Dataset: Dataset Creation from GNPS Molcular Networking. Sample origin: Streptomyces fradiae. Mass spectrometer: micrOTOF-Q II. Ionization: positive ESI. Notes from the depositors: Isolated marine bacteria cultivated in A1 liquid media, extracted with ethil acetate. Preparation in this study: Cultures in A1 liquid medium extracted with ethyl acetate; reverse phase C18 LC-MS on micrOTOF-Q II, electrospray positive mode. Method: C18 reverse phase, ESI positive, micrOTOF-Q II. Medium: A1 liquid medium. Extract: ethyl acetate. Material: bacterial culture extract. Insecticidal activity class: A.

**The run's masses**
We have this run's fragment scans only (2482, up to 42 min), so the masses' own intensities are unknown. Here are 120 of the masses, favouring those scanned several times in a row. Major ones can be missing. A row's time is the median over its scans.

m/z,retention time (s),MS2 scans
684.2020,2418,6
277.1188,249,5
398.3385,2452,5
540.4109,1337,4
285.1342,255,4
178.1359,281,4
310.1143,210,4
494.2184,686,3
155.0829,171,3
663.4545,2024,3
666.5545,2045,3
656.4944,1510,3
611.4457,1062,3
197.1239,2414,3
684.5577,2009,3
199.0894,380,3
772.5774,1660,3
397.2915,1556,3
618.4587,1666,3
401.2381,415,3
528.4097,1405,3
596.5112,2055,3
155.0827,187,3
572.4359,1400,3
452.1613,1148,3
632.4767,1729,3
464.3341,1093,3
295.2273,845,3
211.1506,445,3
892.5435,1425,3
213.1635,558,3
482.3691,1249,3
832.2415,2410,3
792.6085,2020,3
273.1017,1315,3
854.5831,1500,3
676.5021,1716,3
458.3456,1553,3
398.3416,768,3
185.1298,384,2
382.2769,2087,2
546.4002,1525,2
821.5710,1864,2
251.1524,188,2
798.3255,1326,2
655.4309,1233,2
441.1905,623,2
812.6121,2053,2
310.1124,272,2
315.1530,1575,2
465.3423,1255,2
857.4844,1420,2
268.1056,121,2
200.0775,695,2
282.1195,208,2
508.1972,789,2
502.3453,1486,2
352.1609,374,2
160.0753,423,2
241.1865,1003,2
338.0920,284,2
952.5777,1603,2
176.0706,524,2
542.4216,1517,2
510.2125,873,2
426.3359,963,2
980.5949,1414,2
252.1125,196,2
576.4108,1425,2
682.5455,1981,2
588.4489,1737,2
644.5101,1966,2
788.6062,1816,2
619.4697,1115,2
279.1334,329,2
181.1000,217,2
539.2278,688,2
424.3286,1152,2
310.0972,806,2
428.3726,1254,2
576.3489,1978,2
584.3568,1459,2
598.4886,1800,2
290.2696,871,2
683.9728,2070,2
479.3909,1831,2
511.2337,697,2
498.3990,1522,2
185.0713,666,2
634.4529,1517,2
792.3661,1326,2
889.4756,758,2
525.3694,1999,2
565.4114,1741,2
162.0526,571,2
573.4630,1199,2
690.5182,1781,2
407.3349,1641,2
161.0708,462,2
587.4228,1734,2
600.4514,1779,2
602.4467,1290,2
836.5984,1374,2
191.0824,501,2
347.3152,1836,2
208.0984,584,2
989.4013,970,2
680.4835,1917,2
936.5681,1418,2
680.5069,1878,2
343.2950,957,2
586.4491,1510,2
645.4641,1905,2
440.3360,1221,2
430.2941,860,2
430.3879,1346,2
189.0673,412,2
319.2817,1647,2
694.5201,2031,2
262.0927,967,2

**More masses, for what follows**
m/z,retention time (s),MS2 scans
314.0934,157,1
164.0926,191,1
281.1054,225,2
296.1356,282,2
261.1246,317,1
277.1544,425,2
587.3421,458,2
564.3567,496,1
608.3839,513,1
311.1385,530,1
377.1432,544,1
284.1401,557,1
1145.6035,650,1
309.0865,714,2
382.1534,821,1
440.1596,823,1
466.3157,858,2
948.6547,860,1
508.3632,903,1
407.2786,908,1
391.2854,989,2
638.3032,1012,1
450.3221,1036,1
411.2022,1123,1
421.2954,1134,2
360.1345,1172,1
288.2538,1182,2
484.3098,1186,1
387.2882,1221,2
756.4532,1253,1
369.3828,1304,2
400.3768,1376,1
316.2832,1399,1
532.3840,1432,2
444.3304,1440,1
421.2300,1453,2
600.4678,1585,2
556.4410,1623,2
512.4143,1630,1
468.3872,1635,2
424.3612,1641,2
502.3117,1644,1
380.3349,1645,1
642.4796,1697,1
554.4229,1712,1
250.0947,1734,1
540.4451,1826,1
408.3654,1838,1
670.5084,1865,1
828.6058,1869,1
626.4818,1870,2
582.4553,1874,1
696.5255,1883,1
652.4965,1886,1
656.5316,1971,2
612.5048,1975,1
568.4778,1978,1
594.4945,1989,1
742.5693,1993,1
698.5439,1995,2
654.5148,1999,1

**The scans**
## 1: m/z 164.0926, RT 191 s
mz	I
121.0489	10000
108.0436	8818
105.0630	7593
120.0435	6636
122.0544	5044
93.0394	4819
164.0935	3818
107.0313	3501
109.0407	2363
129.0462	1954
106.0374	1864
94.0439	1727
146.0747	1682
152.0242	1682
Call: Likely 6-dimethylaminopurine, CN(C)c1ncnc2nc[nH]c12 (C7H9N5, [M+H]+). Some main peaks are unassigned, so the spectrum may be mixed.

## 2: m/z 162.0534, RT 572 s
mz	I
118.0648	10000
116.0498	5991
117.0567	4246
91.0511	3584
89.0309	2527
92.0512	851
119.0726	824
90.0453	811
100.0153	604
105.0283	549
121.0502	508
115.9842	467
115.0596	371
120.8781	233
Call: [M+H]+ of C9H7NO2; best candidate, uncertain: Indole-3-carboxylic acid, O=C(O)c1c[nH]c2ccccc12. Confidence 0.55. Class: Indoles and derivatives.
Annotated peaks:
  116.0498 C8H6N+ (CH2O2 lost)
  118.0648 C8H8N+ (CO2 lost)
Candidates for C9H7NO2 [M+H]+, with the chance of each:
  55% Indole-3-carboxylic acid, O=C(O)c1c[nH]c2ccccc12
  3% Indole-2-carboxylic acid, O=C(O)c1cc2ccccc2[nH]1
  42% something else

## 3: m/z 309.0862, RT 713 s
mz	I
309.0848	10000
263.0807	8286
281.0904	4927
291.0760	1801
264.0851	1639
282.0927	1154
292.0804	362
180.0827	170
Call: Likely Flazin, O=C(O)c1cc2c([nH]c3ccccc32)c(-c2ccc(CO)o2)n1 (C17H12N2O4, [M+H]+). Confidence 0.74.
Annotated peaks:
  263.0807 C16H11N2O2+ (CH2O2 lost)
  281.0904 C16H13N2O3+ (CO lost)
  291.0760 C17H11N2O3+ (H2O lost)
  309.0848 precursor
Candidates for C17H12N2O4 [M+H]+, with the chance of each:
  74% Flazin, O=C(O)c1cc2c([nH]c3ccccc32)c(-c2ccc(CO)o2)n1
  26% something else

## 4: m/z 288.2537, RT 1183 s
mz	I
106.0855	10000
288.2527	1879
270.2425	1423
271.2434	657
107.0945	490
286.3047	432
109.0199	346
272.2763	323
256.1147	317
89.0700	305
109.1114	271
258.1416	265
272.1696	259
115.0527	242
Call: Tentatively Lauryl diethanolamide, CCCCCCCCCCCC(=O)N(CCO)CCO or a related isomer (C16H33NO3, [M+H]+). Confidence 0.60.
Annotated peaks:
  106.0855 C4H12NO2+
  270.2425 C16H32NO2+ (H2O lost)
  288.2527 precursor
Candidates for C16H33NO3 [M+H]+, with the chance of each:
  39% Lauryl diethanolamide, CCCCCCCCCCCC(=O)N(CCO)CCO
  61% something else

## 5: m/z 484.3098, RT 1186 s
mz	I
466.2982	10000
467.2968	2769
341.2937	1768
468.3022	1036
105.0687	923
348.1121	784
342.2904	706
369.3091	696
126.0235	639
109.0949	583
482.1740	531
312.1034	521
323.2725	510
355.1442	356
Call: Tentatively Taurolithocholic acid, CC(CCC(=O)NCCS(=O)(=O)O)C1CCC2C3CCC4CC(O)CCC4(C)C3CCC12C or a related isomer (C26H45NO5S, [M+H]+). Confidence 0.69. Class: Steroids and steroid derivatives.
Annotated peaks:
  105.0687 C8H9+
  466.2982 C26H44NO4S+ (H2O lost)
Candidates for C26H45NO5S [M+H]+, with the chance of each:
  35% Taurolithocholic acid, CC(CCC(=O)NCCS(=O)(=O)O)C1CCC2C3CCC4CC(O)CCC4(C)C3CCC12C
  3% CC(CCC(=O)NCCS(=O)(=O)O)C1CCC2C3C(O)CC4CCCCC4(C)C3CCC12C
  62% something else

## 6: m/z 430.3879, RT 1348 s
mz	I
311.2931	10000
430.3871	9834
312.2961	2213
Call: Tentatively bis(2-hydroxyethyl)-methyl-(2-octadecanoyloxyethyl)azanium, CCCCCCCCCCCCCCCCCC(=O)OCC[N+](C)(CCO)CCO or a related isomer (C25H52NO4, [M]+). Confidence 0.62.
Annotated peaks:
  311.2931 C20H39O2+
  430.3871 precursor

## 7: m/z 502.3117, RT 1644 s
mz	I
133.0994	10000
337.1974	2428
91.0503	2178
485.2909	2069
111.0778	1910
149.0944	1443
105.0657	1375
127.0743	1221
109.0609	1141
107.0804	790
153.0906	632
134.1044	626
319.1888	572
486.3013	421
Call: [M+NH4]+ of C29H40O6; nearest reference CCCc1ccc(C2OC(C(O)CO)C3OC(c4ccc(CCC)cc4)OC(CCC)C3O2)cc1, or a close isomer.
Annotated peaks:
  133.0994 C10H13+
  149.0944 C10H13O+
  153.0906 C9H13O2+
  485.2909 C29H41O6+ (NH3 lost)

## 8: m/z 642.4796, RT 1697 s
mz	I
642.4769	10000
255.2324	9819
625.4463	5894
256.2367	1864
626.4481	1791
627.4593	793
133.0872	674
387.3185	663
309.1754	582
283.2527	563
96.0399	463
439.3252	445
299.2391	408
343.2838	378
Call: Tentatively CCCCCCCCCCCCCC(=O)OCCOCCOCCOCCOCCOCCOCCOCCOCCO or a related isomer (C32H64O11, [M+NH4]+). Confidence 0.60.
Annotated peaks:
  255.2324 C16H31O2+
  299.2391 C21H31O+
  439.3252 C22H47O8+
  625.4463 C32H65O11+ (NH3 lost)
  642.4769 precursor

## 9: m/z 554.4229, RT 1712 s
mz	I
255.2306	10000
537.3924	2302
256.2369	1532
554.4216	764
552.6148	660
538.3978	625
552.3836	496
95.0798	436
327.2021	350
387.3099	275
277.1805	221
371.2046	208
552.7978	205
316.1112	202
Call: Tentatively CCCCCCCCCCCCCC(=O)OCCOCCOCCOCCOCCOCCOCCO or a related isomer (C28H56O9, [M+NH4]+). Confidence 0.70. Class: Fatty Acyls.
Annotated peaks:
  255.2306 C16H31O2+
  537.3924 C28H57O9+ (NH3 lost)
  554.4216 precursor

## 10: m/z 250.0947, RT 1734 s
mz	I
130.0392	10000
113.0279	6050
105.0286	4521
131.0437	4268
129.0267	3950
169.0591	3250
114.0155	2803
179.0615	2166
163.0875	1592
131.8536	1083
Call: Likely 1-(4-nitro-2,1,3-benzoxadiazol-7-yl)pyrrolidin-3-amine, NC1CCN(c2ccc([N+](=O)[O-])c3nonc23)C1 (C10H11N5O3, [M+H]+). Confidence 0.70.
Annotated peaks:
  105.0286 C2H5N2O3+
  130.0392 C7H4N3+
  163.0875 C9H11N2O+ (CHN3O2 lost)
  169.0591 C7H9N2O3+ (C3H3N3 lost)
Candidates for C10H11N5O3 [M+H]+, with the chance of each:
  70% 1-(4-nitro-2,1,3-benzoxadiazol-7-yl)pyrrolidin-3-amine, NC1CCN(c2ccc([N+](=O)[O-])c3nonc23)C1
  30% something else

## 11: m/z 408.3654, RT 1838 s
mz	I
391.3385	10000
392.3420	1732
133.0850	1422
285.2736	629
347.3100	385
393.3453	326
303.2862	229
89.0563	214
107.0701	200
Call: Tentatively 2-[2-[2-(2-tetradecoxyethoxy)ethoxy]ethoxy]ethanol, CCCCCCCCCCCCCCOCCOCCOCCOCCO or a related isomer (C22H46O5, [M+NH4]+). Confidence 0.61. Class: Organooxygen compounds.
Annotated peaks:
  391.3385 C22H47O5+ (NH3 lost)

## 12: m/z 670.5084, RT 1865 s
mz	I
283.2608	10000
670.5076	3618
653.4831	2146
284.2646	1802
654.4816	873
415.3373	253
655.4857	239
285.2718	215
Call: Tentatively CCCCCCCCCCCCCCCC(=O)OCCOCCOCCOCCOCCOCCOCCOCCOCCO or a related isomer (C34H68O11, [M+NH4]+). Confidence 0.69. Class: Fatty Acyls.
Annotated peaks:
  283.2608 C18H35O2+
  653.4831 C34H69O11+ (NH3 lost)
  654.4816 C33H68NO11+ (CH4 lost)
  670.5076 precursor

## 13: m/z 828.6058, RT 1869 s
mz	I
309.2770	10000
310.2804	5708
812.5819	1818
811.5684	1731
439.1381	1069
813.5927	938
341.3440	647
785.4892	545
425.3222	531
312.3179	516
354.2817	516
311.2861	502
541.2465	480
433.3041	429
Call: Tentatively CCCCCCCCC=CCCCCCCCC(=O)OCCOCCOCCOCCOCCOCCOCCOCCOCCOCCOCCOCCO or a related isomer (C42H82O14, [M+NH4]+). This scan alone may not settle the call. Confidence 0.51.
Annotated peaks:
  309.2770 C20H37O2+
  354.2817 C24H36NO+
  433.3041 C30H41O2+
  811.5684 C42H83O14+ (NH3 lost)

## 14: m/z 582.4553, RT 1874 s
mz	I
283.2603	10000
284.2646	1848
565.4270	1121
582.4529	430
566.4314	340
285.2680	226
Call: [M+NH4]+ of C30H60O9; probably CCCCCCCCCCCCCCCC(=O)OCCOCCOCCOCCOCCOCCOCCO or a near isomer. Confidence 0.75.
Annotated peaks:
  283.2603 C18H35O2+
  565.4270 C30H61O9+ (NH3 lost)
  582.4529 precursor

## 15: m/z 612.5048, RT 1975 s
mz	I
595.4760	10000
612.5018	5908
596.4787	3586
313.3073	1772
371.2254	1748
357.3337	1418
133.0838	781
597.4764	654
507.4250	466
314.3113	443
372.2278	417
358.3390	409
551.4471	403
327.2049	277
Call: Tentatively CCCCCCCCCCCCCCCCOCCOCCOCCOCCOCCOCCOCCOCCO or a related isomer (C32H66O9, [M+NH4]+). Confidence 0.58. Class: Organooxygen compounds.
Annotated peaks:
  313.3073 C20H41O2+
  371.2254 C16H35O9+
  507.4250 C28H59O7+
  551.4471 C30H63O8+ (C2H7NO lost)
  595.4760 C32H67O9+ (NH3 lost)
  612.5018 precursor

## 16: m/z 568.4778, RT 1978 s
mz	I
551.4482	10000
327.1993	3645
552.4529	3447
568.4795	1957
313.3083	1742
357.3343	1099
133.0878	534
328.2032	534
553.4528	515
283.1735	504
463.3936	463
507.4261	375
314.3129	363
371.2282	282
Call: Tentatively CCCCCCCCCCCCCCCCOCCOCCOCCOCCOCCOCCOCCO or a related isomer (C30H62O8, [M+NH4]+). Confidence 0.52. Class: Organooxygen compounds.
Annotated peaks:
  283.1735 C12H27O7+
  327.1993 C14H31O8+
  463.3936 C26H55O6+
  551.4482 C30H63O8+ (NH3 lost)
  568.4795 precursor

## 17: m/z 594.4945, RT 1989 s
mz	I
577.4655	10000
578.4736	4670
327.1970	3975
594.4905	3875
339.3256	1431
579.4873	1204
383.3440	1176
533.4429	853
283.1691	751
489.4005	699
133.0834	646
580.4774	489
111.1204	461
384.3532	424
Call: Tentatively CCCCCCCCC=CCCCCCCCCOCCOCCOCCOCCOCCOCCOCCO or a related isomer (C32H64O8, [M+NH4]+). Confidence 0.53.
Annotated peaks:
  327.1970 C14H31O8+
  533.4429 C30H61O7+ (C2H7NO lost)
  577.4655 C32H65O8+ (NH3 lost)
  594.4905 precursor

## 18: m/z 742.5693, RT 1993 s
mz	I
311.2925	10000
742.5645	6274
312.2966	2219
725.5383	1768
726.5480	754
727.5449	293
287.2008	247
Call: Tentatively CCCCCCCCCCCCCCCCCC(=O)OCCOCCOCCOCCOCCOCCOCCOCCOCCOCCO or a related isomer (C38H76O12, [M+NH4]+). Confidence 0.67. Class: Fatty Acyls.
Annotated peaks:
  311.2925 C20H39O2+
  725.5383 C38H77O12+ (NH3 lost)
  742.5645 precursor

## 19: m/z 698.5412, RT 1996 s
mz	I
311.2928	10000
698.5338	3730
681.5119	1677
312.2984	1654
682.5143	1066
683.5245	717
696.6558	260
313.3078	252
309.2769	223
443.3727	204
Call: Tentatively CCCCCCCCCCCCCCCCCC(=O)OCCOCCOCCOCCOCCOCCOCCOCCOCCO or a related isomer (C36H72O11, [M+NH4]+). Confidence 0.69. Class: Fatty Acyls.
Annotated peaks:
  311.2928 C20H39O2+
  681.5119 C36H73O11+ (NH3 lost)
  682.5143 C35H72NO11+ (CH4 lost)
  698.5338 precursor

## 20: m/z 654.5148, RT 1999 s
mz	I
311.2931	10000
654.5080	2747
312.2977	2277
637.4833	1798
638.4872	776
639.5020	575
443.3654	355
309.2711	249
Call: [M+NH4]+ of C34H68O10; probably CCCCCCCCCCCCCCCCCC(=O)OCCOCCOCCOCCOCCOCCOCCOCCO or a near isomer. Confidence 0.71. Class: Fatty Acyls.
Annotated peaks:
  311.2931 C20H39O2+
  637.4833 C34H69O10+ (NH3 lost)
  654.5080 precursor

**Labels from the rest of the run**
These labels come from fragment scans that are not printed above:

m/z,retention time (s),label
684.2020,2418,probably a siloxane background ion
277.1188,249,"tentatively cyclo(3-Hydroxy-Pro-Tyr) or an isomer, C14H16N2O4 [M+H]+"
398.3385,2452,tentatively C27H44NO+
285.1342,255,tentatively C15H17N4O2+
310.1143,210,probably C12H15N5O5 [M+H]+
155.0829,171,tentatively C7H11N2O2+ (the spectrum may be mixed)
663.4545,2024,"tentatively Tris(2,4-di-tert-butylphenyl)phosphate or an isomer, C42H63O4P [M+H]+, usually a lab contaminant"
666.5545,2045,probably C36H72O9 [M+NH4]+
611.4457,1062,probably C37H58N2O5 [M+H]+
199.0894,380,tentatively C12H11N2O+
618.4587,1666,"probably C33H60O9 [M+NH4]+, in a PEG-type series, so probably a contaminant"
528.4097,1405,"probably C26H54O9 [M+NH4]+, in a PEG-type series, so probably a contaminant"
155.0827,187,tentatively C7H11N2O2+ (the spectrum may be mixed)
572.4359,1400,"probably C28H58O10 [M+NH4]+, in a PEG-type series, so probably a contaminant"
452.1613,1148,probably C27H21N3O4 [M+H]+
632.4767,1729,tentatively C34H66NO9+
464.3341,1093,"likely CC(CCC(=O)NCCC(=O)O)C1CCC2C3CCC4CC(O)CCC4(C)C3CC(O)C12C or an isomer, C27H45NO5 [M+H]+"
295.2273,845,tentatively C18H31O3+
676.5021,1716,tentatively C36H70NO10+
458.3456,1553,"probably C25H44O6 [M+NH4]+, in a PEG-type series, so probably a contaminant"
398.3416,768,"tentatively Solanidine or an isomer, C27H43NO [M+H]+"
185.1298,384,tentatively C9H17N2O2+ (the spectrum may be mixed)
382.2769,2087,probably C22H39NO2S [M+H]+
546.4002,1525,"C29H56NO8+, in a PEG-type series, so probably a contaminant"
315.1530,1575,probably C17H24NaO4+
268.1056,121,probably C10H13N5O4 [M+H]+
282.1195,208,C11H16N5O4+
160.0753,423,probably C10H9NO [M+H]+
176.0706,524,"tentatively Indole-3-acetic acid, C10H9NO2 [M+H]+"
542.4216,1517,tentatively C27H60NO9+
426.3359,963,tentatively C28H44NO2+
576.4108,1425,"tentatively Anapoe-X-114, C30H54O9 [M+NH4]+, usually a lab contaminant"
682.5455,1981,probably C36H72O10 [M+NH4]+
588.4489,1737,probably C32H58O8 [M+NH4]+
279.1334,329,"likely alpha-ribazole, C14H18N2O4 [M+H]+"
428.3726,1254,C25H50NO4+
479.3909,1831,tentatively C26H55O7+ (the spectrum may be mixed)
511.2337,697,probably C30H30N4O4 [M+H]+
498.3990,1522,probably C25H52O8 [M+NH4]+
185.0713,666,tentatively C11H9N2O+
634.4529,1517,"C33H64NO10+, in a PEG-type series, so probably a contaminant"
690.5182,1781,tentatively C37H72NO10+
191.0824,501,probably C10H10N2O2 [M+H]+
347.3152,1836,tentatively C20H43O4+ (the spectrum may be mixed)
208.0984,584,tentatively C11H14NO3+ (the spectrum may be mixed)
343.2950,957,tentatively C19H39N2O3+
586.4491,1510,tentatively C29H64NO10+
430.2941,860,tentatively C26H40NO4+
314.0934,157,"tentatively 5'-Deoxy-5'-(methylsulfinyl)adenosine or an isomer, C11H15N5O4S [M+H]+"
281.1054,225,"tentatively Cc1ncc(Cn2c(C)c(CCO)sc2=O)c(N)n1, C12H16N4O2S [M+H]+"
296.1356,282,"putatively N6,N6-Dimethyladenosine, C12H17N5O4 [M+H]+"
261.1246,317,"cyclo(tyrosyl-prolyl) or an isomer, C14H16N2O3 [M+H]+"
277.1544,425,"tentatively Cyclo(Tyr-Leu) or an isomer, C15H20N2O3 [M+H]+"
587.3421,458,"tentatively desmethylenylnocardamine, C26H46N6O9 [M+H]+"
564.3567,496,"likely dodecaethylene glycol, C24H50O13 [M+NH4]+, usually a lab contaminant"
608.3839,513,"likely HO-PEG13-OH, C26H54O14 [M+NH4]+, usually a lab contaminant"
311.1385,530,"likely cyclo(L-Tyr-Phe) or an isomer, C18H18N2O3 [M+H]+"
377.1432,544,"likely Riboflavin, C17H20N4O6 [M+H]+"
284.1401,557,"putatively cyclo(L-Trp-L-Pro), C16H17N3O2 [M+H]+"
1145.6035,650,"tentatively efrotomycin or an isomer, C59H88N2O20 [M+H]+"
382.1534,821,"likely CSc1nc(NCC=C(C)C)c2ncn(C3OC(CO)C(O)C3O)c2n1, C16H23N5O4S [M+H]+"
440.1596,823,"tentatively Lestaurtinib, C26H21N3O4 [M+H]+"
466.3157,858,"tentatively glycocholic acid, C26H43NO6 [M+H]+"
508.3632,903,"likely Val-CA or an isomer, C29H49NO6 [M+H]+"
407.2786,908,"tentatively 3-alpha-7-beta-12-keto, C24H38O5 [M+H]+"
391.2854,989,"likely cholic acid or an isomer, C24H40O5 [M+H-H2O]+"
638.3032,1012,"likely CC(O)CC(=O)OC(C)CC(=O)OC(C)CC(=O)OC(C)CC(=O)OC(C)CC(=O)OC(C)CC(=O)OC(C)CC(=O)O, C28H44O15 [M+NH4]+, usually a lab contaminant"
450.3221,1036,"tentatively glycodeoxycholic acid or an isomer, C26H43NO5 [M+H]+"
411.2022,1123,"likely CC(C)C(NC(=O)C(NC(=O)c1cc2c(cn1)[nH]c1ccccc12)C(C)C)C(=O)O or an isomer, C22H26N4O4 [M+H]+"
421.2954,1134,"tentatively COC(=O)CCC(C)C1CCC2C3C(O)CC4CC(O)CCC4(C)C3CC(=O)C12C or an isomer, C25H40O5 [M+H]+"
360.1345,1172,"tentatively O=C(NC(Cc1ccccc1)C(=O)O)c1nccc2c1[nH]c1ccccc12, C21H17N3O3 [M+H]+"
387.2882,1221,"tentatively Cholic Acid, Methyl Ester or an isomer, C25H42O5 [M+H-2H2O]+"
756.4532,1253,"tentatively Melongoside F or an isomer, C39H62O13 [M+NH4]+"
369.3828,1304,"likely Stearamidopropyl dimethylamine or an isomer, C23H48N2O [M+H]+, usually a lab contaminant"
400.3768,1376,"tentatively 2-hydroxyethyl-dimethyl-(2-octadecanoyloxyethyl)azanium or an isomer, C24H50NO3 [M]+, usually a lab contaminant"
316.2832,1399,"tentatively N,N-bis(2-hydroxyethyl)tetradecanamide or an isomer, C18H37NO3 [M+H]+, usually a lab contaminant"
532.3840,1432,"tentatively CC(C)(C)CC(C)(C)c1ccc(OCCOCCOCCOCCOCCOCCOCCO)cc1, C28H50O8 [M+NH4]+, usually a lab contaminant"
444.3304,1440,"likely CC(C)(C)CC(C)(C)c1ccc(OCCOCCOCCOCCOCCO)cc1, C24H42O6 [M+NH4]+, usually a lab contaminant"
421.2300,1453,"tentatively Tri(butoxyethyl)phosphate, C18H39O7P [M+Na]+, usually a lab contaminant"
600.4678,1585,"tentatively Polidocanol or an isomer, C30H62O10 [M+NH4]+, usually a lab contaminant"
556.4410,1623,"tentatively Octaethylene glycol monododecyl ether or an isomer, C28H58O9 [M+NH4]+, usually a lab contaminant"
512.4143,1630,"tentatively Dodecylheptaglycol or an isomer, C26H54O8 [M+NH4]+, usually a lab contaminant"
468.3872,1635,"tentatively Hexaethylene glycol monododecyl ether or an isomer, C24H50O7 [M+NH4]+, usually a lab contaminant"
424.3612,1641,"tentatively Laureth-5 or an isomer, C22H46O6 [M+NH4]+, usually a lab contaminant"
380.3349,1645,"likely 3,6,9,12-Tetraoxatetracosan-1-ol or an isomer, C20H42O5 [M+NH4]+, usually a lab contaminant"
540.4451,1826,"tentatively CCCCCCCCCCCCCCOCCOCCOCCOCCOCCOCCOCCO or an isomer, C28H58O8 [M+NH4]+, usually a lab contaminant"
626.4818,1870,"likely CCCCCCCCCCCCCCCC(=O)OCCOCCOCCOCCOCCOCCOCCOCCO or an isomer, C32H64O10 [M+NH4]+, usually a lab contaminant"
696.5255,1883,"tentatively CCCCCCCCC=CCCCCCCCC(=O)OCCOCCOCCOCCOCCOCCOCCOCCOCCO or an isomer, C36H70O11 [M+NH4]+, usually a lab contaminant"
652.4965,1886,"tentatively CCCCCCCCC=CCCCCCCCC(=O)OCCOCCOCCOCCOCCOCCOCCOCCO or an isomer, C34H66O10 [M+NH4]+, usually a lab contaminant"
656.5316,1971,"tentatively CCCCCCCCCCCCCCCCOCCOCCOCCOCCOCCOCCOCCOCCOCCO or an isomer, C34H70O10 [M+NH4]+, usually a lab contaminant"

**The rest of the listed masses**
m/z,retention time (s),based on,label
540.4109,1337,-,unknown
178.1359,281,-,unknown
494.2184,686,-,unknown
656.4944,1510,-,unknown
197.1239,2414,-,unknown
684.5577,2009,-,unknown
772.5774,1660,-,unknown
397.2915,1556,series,"probably an ethoxylated polymer, in a series with steps of C2H4O"
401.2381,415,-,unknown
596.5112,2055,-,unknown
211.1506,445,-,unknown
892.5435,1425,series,"probably an ethoxylated polymer, in a series with steps of C2H4O"
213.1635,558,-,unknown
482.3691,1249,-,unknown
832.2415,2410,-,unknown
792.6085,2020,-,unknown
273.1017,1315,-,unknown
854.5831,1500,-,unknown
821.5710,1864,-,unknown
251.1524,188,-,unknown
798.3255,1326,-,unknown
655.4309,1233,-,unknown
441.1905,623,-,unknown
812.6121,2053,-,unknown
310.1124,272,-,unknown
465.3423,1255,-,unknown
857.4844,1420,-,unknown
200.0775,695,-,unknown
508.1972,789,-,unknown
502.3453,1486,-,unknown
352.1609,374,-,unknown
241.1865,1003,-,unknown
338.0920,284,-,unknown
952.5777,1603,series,"probably an ethoxylated polymer, in a series with steps of C2H4O"
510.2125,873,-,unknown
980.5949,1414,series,"probably an ethoxylated polymer, in a series with steps of C2H4O"
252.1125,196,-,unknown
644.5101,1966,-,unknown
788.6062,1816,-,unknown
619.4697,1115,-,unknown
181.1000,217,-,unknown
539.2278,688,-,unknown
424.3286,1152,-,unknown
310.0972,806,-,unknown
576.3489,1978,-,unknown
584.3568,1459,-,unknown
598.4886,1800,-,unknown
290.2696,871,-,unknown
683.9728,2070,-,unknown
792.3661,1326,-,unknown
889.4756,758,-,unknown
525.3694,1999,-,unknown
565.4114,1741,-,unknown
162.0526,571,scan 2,"tentatively Indole-3-carboxylic acid, C9H7NO2 [M+H]+"
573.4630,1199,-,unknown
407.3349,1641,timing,"probably [M+H]+ of the molecule that gives 424.3612 (tentatively Laureth-5 or an isomer), usually a lab contaminant"
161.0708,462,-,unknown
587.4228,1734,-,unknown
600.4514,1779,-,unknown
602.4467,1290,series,"probably an ethoxylated polymer, in a series with steps of C2H4O"
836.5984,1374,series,"probably an ethoxylated polymer, in a series with steps of C2H4O"
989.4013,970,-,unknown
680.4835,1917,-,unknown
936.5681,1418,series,"probably an ethoxylated polymer, in a series with steps of C2H4O"
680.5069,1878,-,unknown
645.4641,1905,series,"probably an ethoxylated polymer, in a series with steps of C2H4O"
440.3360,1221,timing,"probably [M+NH4]+ of the molecule that gives 387.2882 (tentatively Cholic Acid, Methyl Ester or an isomer)"
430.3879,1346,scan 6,"tentatively bis(2-hydroxyethyl)-methyl-(2-octadecanoyloxyethyl)azanium or an isomer, C25H52NO4 [M]+, usually a lab contaminant"
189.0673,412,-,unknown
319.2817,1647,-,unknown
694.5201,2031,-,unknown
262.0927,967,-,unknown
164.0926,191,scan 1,"likely 6-dimethylaminopurine, C7H9N5 [M+H]+ (the spectrum may be mixed)"
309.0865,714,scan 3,"likely Flazin, C17H12N2O4 [M+H]+"
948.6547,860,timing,probably [2M+NH4]+ of the molecule that gives 466.3157 (tentatively glycocholic acid)
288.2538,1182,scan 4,"tentatively Lauryl diethanolamide or an isomer, C16H33NO3 [M+H]+, usually a lab contaminant"
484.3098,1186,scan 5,"tentatively Taurolithocholic acid or an isomer, C26H45NO5S [M+H]+"
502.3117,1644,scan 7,"tentatively CCCc1ccc(C2OC(C(O)CO)C3OC(c4ccc(CCC)cc4)OC(CCC)C3O2)cc1 or an isomer, C29H40O6 [M+NH4]+"
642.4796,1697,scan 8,"tentatively CCCCCCCCCCCCCC(=O)OCCOCCOCCOCCOCCOCCOCCOCCOCCO or an isomer, C32H64O11 [M+NH4]+, usually a lab contaminant"
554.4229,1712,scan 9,"tentatively CCCCCCCCCCCCCC(=O)OCCOCCOCCOCCOCCOCCOCCO or an isomer, C28H56O9 [M+NH4]+, usually a lab contaminant"
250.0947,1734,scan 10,"likely 1-(4-nitro-2,1,3-benzoxadiazol-7-yl)pyrrolidin-3-amine, C10H11N5O3 [M+H]+"
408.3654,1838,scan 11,"tentatively 2-[2-[2-(2-tetradecoxyethoxy)ethoxy]ethoxy]ethanol or an isomer, C22H46O5 [M+NH4]+, usually a lab contaminant"
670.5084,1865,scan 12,"tentatively CCCCCCCCCCCCCCCC(=O)OCCOCCOCCOCCOCCOCCOCCOCCOCCO or an isomer, C34H68O11 [M+NH4]+, usually a lab contaminant"
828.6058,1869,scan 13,"tentatively CCCCCCCCC=CCCCCCCCC(=O)OCCOCCOCCOCCOCCOCCOCCOCCOCCOCCOCCOCCO or an isomer, C42H82O14 [M+NH4]+, usually a lab contaminant"
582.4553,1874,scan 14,"likely CCCCCCCCCCCCCCCC(=O)OCCOCCOCCOCCOCCOCCOCCO or an isomer, C30H60O9 [M+NH4]+, usually a lab contaminant"
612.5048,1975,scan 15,"tentatively CCCCCCCCCCCCCCCCOCCOCCOCCOCCOCCOCCOCCOCCO or an isomer, C32H66O9 [M+NH4]+, usually a lab contaminant"
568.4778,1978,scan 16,"tentatively CCCCCCCCCCCCCCCCOCCOCCOCCOCCOCCOCCOCCO or an isomer, C30H62O8 [M+NH4]+, usually a lab contaminant"
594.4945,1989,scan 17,"tentatively CCCCCCCCC=CCCCCCCCCOCCOCCOCCOCCOCCOCCOCCO or an isomer, C32H64O8 [M+NH4]+, usually a lab contaminant"
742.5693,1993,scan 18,"tentatively CCCCCCCCCCCCCCCCCC(=O)OCCOCCOCCOCCOCCOCCOCCOCCOCCOCCO or an isomer, C38H76O12 [M+NH4]+, usually a lab contaminant"
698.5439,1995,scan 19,"tentatively CCCCCCCCCCCCCCCCCC(=O)OCCOCCOCCOCCOCCOCCOCCOCCOCCO or an isomer, C36H72O11 [M+NH4]+, usually a lab contaminant"
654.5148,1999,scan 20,"likely CCCCCCCCCCCCCCCCCC(=O)OCCOCCOCCOCCOCCOCCOCCOCCO or an isomer, C34H68O10 [M+NH4]+, usually a lab contaminant"

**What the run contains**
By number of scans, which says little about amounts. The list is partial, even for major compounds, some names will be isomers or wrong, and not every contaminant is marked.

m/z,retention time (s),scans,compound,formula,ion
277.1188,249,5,tentatively cyclo(3-Hydroxy-Pro-Tyr) or an isomer,C14H16N2O4,[M+H]+
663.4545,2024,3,"tentatively Tris(2,4-di-tert-butylphenyl)phosphate or an isomer, usually a lab contaminant",C42H63O4P,[M+H]+
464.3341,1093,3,likely CC(CCC(=O)NCCC(=O)O)C1CCC2C3CCC4CC(O)CCC4(C)C3CC(O)C12C or an isomer,C27H45NO5,[M+H]+
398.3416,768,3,tentatively Solanidine or an isomer,C27H43NO,[M+H]+
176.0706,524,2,tentatively Indole-3-acetic acid,C10H9NO2,[M+H]+
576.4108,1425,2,"tentatively Anapoe-X-114, usually a lab contaminant",C30H54O9,[M+NH4]+
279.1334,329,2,likely alpha-ribazole,C14H18N2O4,[M+H]+
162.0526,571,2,tentatively Indole-3-carboxylic acid,C9H7NO2,[M+H]+
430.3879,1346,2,"tentatively bis(2-hydroxyethyl)-methyl-(2-octadecanoyloxyethyl)azanium or an isomer, usually a lab contaminant",C25H52NO4,[M]+
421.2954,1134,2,tentatively COC(=O)CCC(C)C1CCC2C3C(O)CC4CC(O)CCC4(C)C3CC(=O)C12C or an isomer,C25H40O5,[M+H]+
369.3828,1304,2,"likely Stearamidopropyl dimethylamine or an isomer, usually a lab contaminant",C23H48N2O,[M+H]+
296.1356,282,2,"putatively N6,N6-Dimethyladenosine",C12H17N5O4,[M+H]+
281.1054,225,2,tentatively Cc1ncc(Cn2c(C)c(CCO)sc2=O)c(N)n1,C12H16N4O2S,[M+H]+
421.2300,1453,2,"tentatively Tri(butoxyethyl)phosphate, usually a lab contaminant",C18H39O7P,[M+Na]+
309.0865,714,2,likely Flazin,C17H12N2O4,[M+H]+
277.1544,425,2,tentatively Cyclo(Tyr-Leu) or an isomer,C15H20N2O3,[M+H]+
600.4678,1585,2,"tentatively Polidocanol or an isomer, usually a lab contaminant",C30H62O10,[M+NH4]+
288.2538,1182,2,"tentatively Lauryl diethanolamide or an isomer, usually a lab contaminant",C16H33NO3,[M+H]+
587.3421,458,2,tentatively desmethylenylnocardamine,C26H46N6O9,[M+H]+
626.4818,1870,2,"likely CCCCCCCCCCCCCCCC(=O)OCCOCCOCCOCCOCCOCCOCCOCCO or an isomer, usually a lab contaminant",C32H64O10,[M+NH4]+
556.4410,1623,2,"tentatively Octaethylene glycol monododecyl ether or an isomer, usually a lab contaminant",C28H58O9,[M+NH4]+
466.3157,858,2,tentatively glycocholic acid,C26H43NO6,[M+H]+
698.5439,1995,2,"tentatively CCCCCCCCCCCCCCCCCC(=O)OCCOCCOCCOCCOCCOCCOCCOCCOCCO or an isomer, usually a lab contaminant",C36H72O11,[M+NH4]+
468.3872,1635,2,"tentatively Hexaethylene glycol monododecyl ether or an isomer, usually a lab contaminant",C24H50O7,[M+NH4]+
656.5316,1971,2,"tentatively CCCCCCCCCCCCCCCCOCCOCCOCCOCCOCCOCCOCCOCCOCCO or an isomer, usually a lab contaminant",C34H70O10,[M+NH4]+
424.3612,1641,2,"tentatively Laureth-5 or an isomer, usually a lab contaminant",C22H46O6,[M+NH4]+
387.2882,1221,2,"tentatively Cholic Acid, Methyl Ester or an isomer",C25H42O5,[M+H-2H2O]+
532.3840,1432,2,"tentatively CC(C)(C)CC(C)(C)c1ccc(OCCOCCOCCOCCOCCOCCOCCO)cc1, usually a lab contaminant",C28H50O8,[M+NH4]+
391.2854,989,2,likely cholic acid or an isomer,C24H40O5,[M+H-H2O]+
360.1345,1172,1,tentatively O=C(NC(Cc1ccccc1)C(=O)O)c1nccc2c1[nH]c1ccccc12,C21H17N3O3,[M+H]+
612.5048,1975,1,"tentatively CCCCCCCCCCCCCCCCOCCOCCOCCOCCOCCOCCOCCOCCO or an isomer, usually a lab contaminant",C32H66O9,[M+NH4]+
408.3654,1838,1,"tentatively 2-[2-[2-(2-tetradecoxyethoxy)ethoxy]ethoxy]ethanol or an isomer, usually a lab contaminant",C22H46O5,[M+NH4]+
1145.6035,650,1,tentatively efrotomycin or an isomer,C59H88N2O20,[M+H]+
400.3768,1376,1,"tentatively 2-hydroxyethyl-dimethyl-(2-octadecanoyloxyethyl)azanium or an isomer, usually a lab contaminant",C24H50NO3,[M]+
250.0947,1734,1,"likely 1-(4-nitro-2,1,3-benzoxadiazol-7-yl)pyrrolidin-3-amine",C10H11N5O3,[M+H]+
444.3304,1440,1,"likely CC(C)(C)CC(C)(C)c1ccc(OCCOCCOCCOCCOCCO)cc1, usually a lab contaminant",C24H42O6,[M+NH4]+
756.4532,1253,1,tentatively Melongoside F or an isomer,C39H62O13,[M+NH4]+
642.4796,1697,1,"tentatively CCCCCCCCCCCCCC(=O)OCCOCCOCCOCCOCCOCCOCCOCCOCCO or an isomer, usually a lab contaminant",C32H64O11,[M+NH4]+
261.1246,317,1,cyclo(tyrosyl-prolyl) or an isomer,C14H16N2O3,[M+H]+
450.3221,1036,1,tentatively glycodeoxycholic acid or an isomer,C26H43NO5,[M+H]+
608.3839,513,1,"likely HO-PEG13-OH, usually a lab contaminant",C26H54O14,[M+NH4]+
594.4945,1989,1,"tentatively CCCCCCCCC=CCCCCCCCCOCCOCCOCCOCCOCCOCCOCCO or an isomer, usually a lab contaminant",C32H64O8,[M+NH4]+
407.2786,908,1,tentatively 3-alpha-7-beta-12-keto,C24H38O5,[M+H]+
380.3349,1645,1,"likely 3,6,9,12-Tetraoxatetracosan-1-ol or an isomer, usually a lab contaminant",C20H42O5,[M+NH4]+
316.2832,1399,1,"tentatively N,N-bis(2-hydroxyethyl)tetradecanamide or an isomer, usually a lab contaminant",C18H37NO3,[M+H]+
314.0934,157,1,tentatively 5'-Deoxy-5'-(methylsulfinyl)adenosine or an isomer,C11H15N5O4S,[M+H]+
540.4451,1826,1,"tentatively CCCCCCCCCCCCCCOCCOCCOCCOCCOCCOCCOCCO or an isomer, usually a lab contaminant",C28H58O8,[M+NH4]+
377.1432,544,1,likely Riboflavin,C17H20N4O6,[M+H]+
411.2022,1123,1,likely CC(C)C(NC(=O)C(NC(=O)c1cc2c(cn1)[nH]c1ccccc12)C(C)C)C(=O)O or an isomer,C22H26N4O4,[M+H]+
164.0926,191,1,likely 6-dimethylaminopurine (the spectrum may be mixed),C7H9N5,[M+H]+
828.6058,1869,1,"tentatively CCCCCCCCC=CCCCCCCCC(=O)OCCOCCOCCOCCOCCOCCOCCOCCOCCOCCOCCOCCO or an isomer, usually a lab contaminant",C42H82O14,[M+NH4]+
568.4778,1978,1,"tentatively CCCCCCCCCCCCCCCCOCCOCCOCCOCCOCCOCCOCCO or an isomer, usually a lab contaminant",C30H62O8,[M+NH4]+
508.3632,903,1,likely Val-CA or an isomer,C29H49NO6,[M+H]+
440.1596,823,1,tentatively Lestaurtinib,C26H21N3O4,[M+H]+
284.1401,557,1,putatively cyclo(L-Trp-L-Pro),C16H17N3O2,[M+H]+
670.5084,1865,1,"tentatively CCCCCCCCCCCCCCCC(=O)OCCOCCOCCOCCOCCOCCOCCOCCOCCO or an isomer, usually a lab contaminant",C34H68O11,[M+NH4]+
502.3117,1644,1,tentatively CCCc1ccc(C2OC(C(O)CO)C3OC(c4ccc(CCC)cc4)OC(CCC)C3O2)cc1 or an isomer,C29H40O6,[M+NH4]+
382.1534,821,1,likely CSc1nc(NCC=C(C)C)c2ncn(C3OC(CO)C(O)C3O)c2n1,C16H23N5O4S,[M+H]+
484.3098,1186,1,tentatively Taurolithocholic acid or an isomer,C26H45NO5S,[M+H]+
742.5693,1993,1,"tentatively CCCCCCCCCCCCCCCCCC(=O)OCCOCCOCCOCCOCCOCCOCCOCCOCCOCCO or an isomer, usually a lab contaminant",C38H76O12,[M+NH4]+
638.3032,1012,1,"likely CC(O)CC(=O)OC(C)CC(=O)OC(C)CC(=O)OC(C)CC(=O)OC(C)CC(=O)OC(C)CC(=O)OC(C)CC(=O)O, usually a lab contaminant",C28H44O15,[M+NH4]+
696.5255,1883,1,"tentatively CCCCCCCCC=CCCCCCCCC(=O)OCCOCCOCCOCCOCCOCCOCCOCCOCCO or an isomer, usually a lab contaminant",C36H70O11,[M+NH4]+
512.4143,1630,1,"tentatively Dodecylheptaglycol or an isomer, usually a lab contaminant",C26H54O8,[M+NH4]+
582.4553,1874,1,"likely CCCCCCCCCCCCCCCC(=O)OCCOCCOCCOCCOCCOCCOCCO or an isomer, usually a lab contaminant",C30H60O9,[M+NH4]+
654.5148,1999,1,"likely CCCCCCCCCCCCCCCCCC(=O)OCCOCCOCCOCCOCCOCCOCCOCCO or an isomer, usually a lab contaminant",C34H68O10,[M+NH4]+
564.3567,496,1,"likely dodecaethylene glycol, usually a lab contaminant",C24H50O13,[M+NH4]+
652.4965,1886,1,"tentatively CCCCCCCCC=CCCCCCCCC(=O)OCCOCCOCCOCCOCCOCCOCCOCCO or an isomer, usually a lab contaminant",C34H66O10,[M+NH4]+
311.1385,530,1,likely cyclo(L-Tyr-Phe) or an isomer,C18H18N2O3,[M+H]+
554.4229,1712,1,"tentatively CCCCCCCCCCCCCC(=O)OCCOCCOCCOCCOCCOCCOCCO or an isomer, usually a lab contaminant",C28H56O9,[M+NH4]+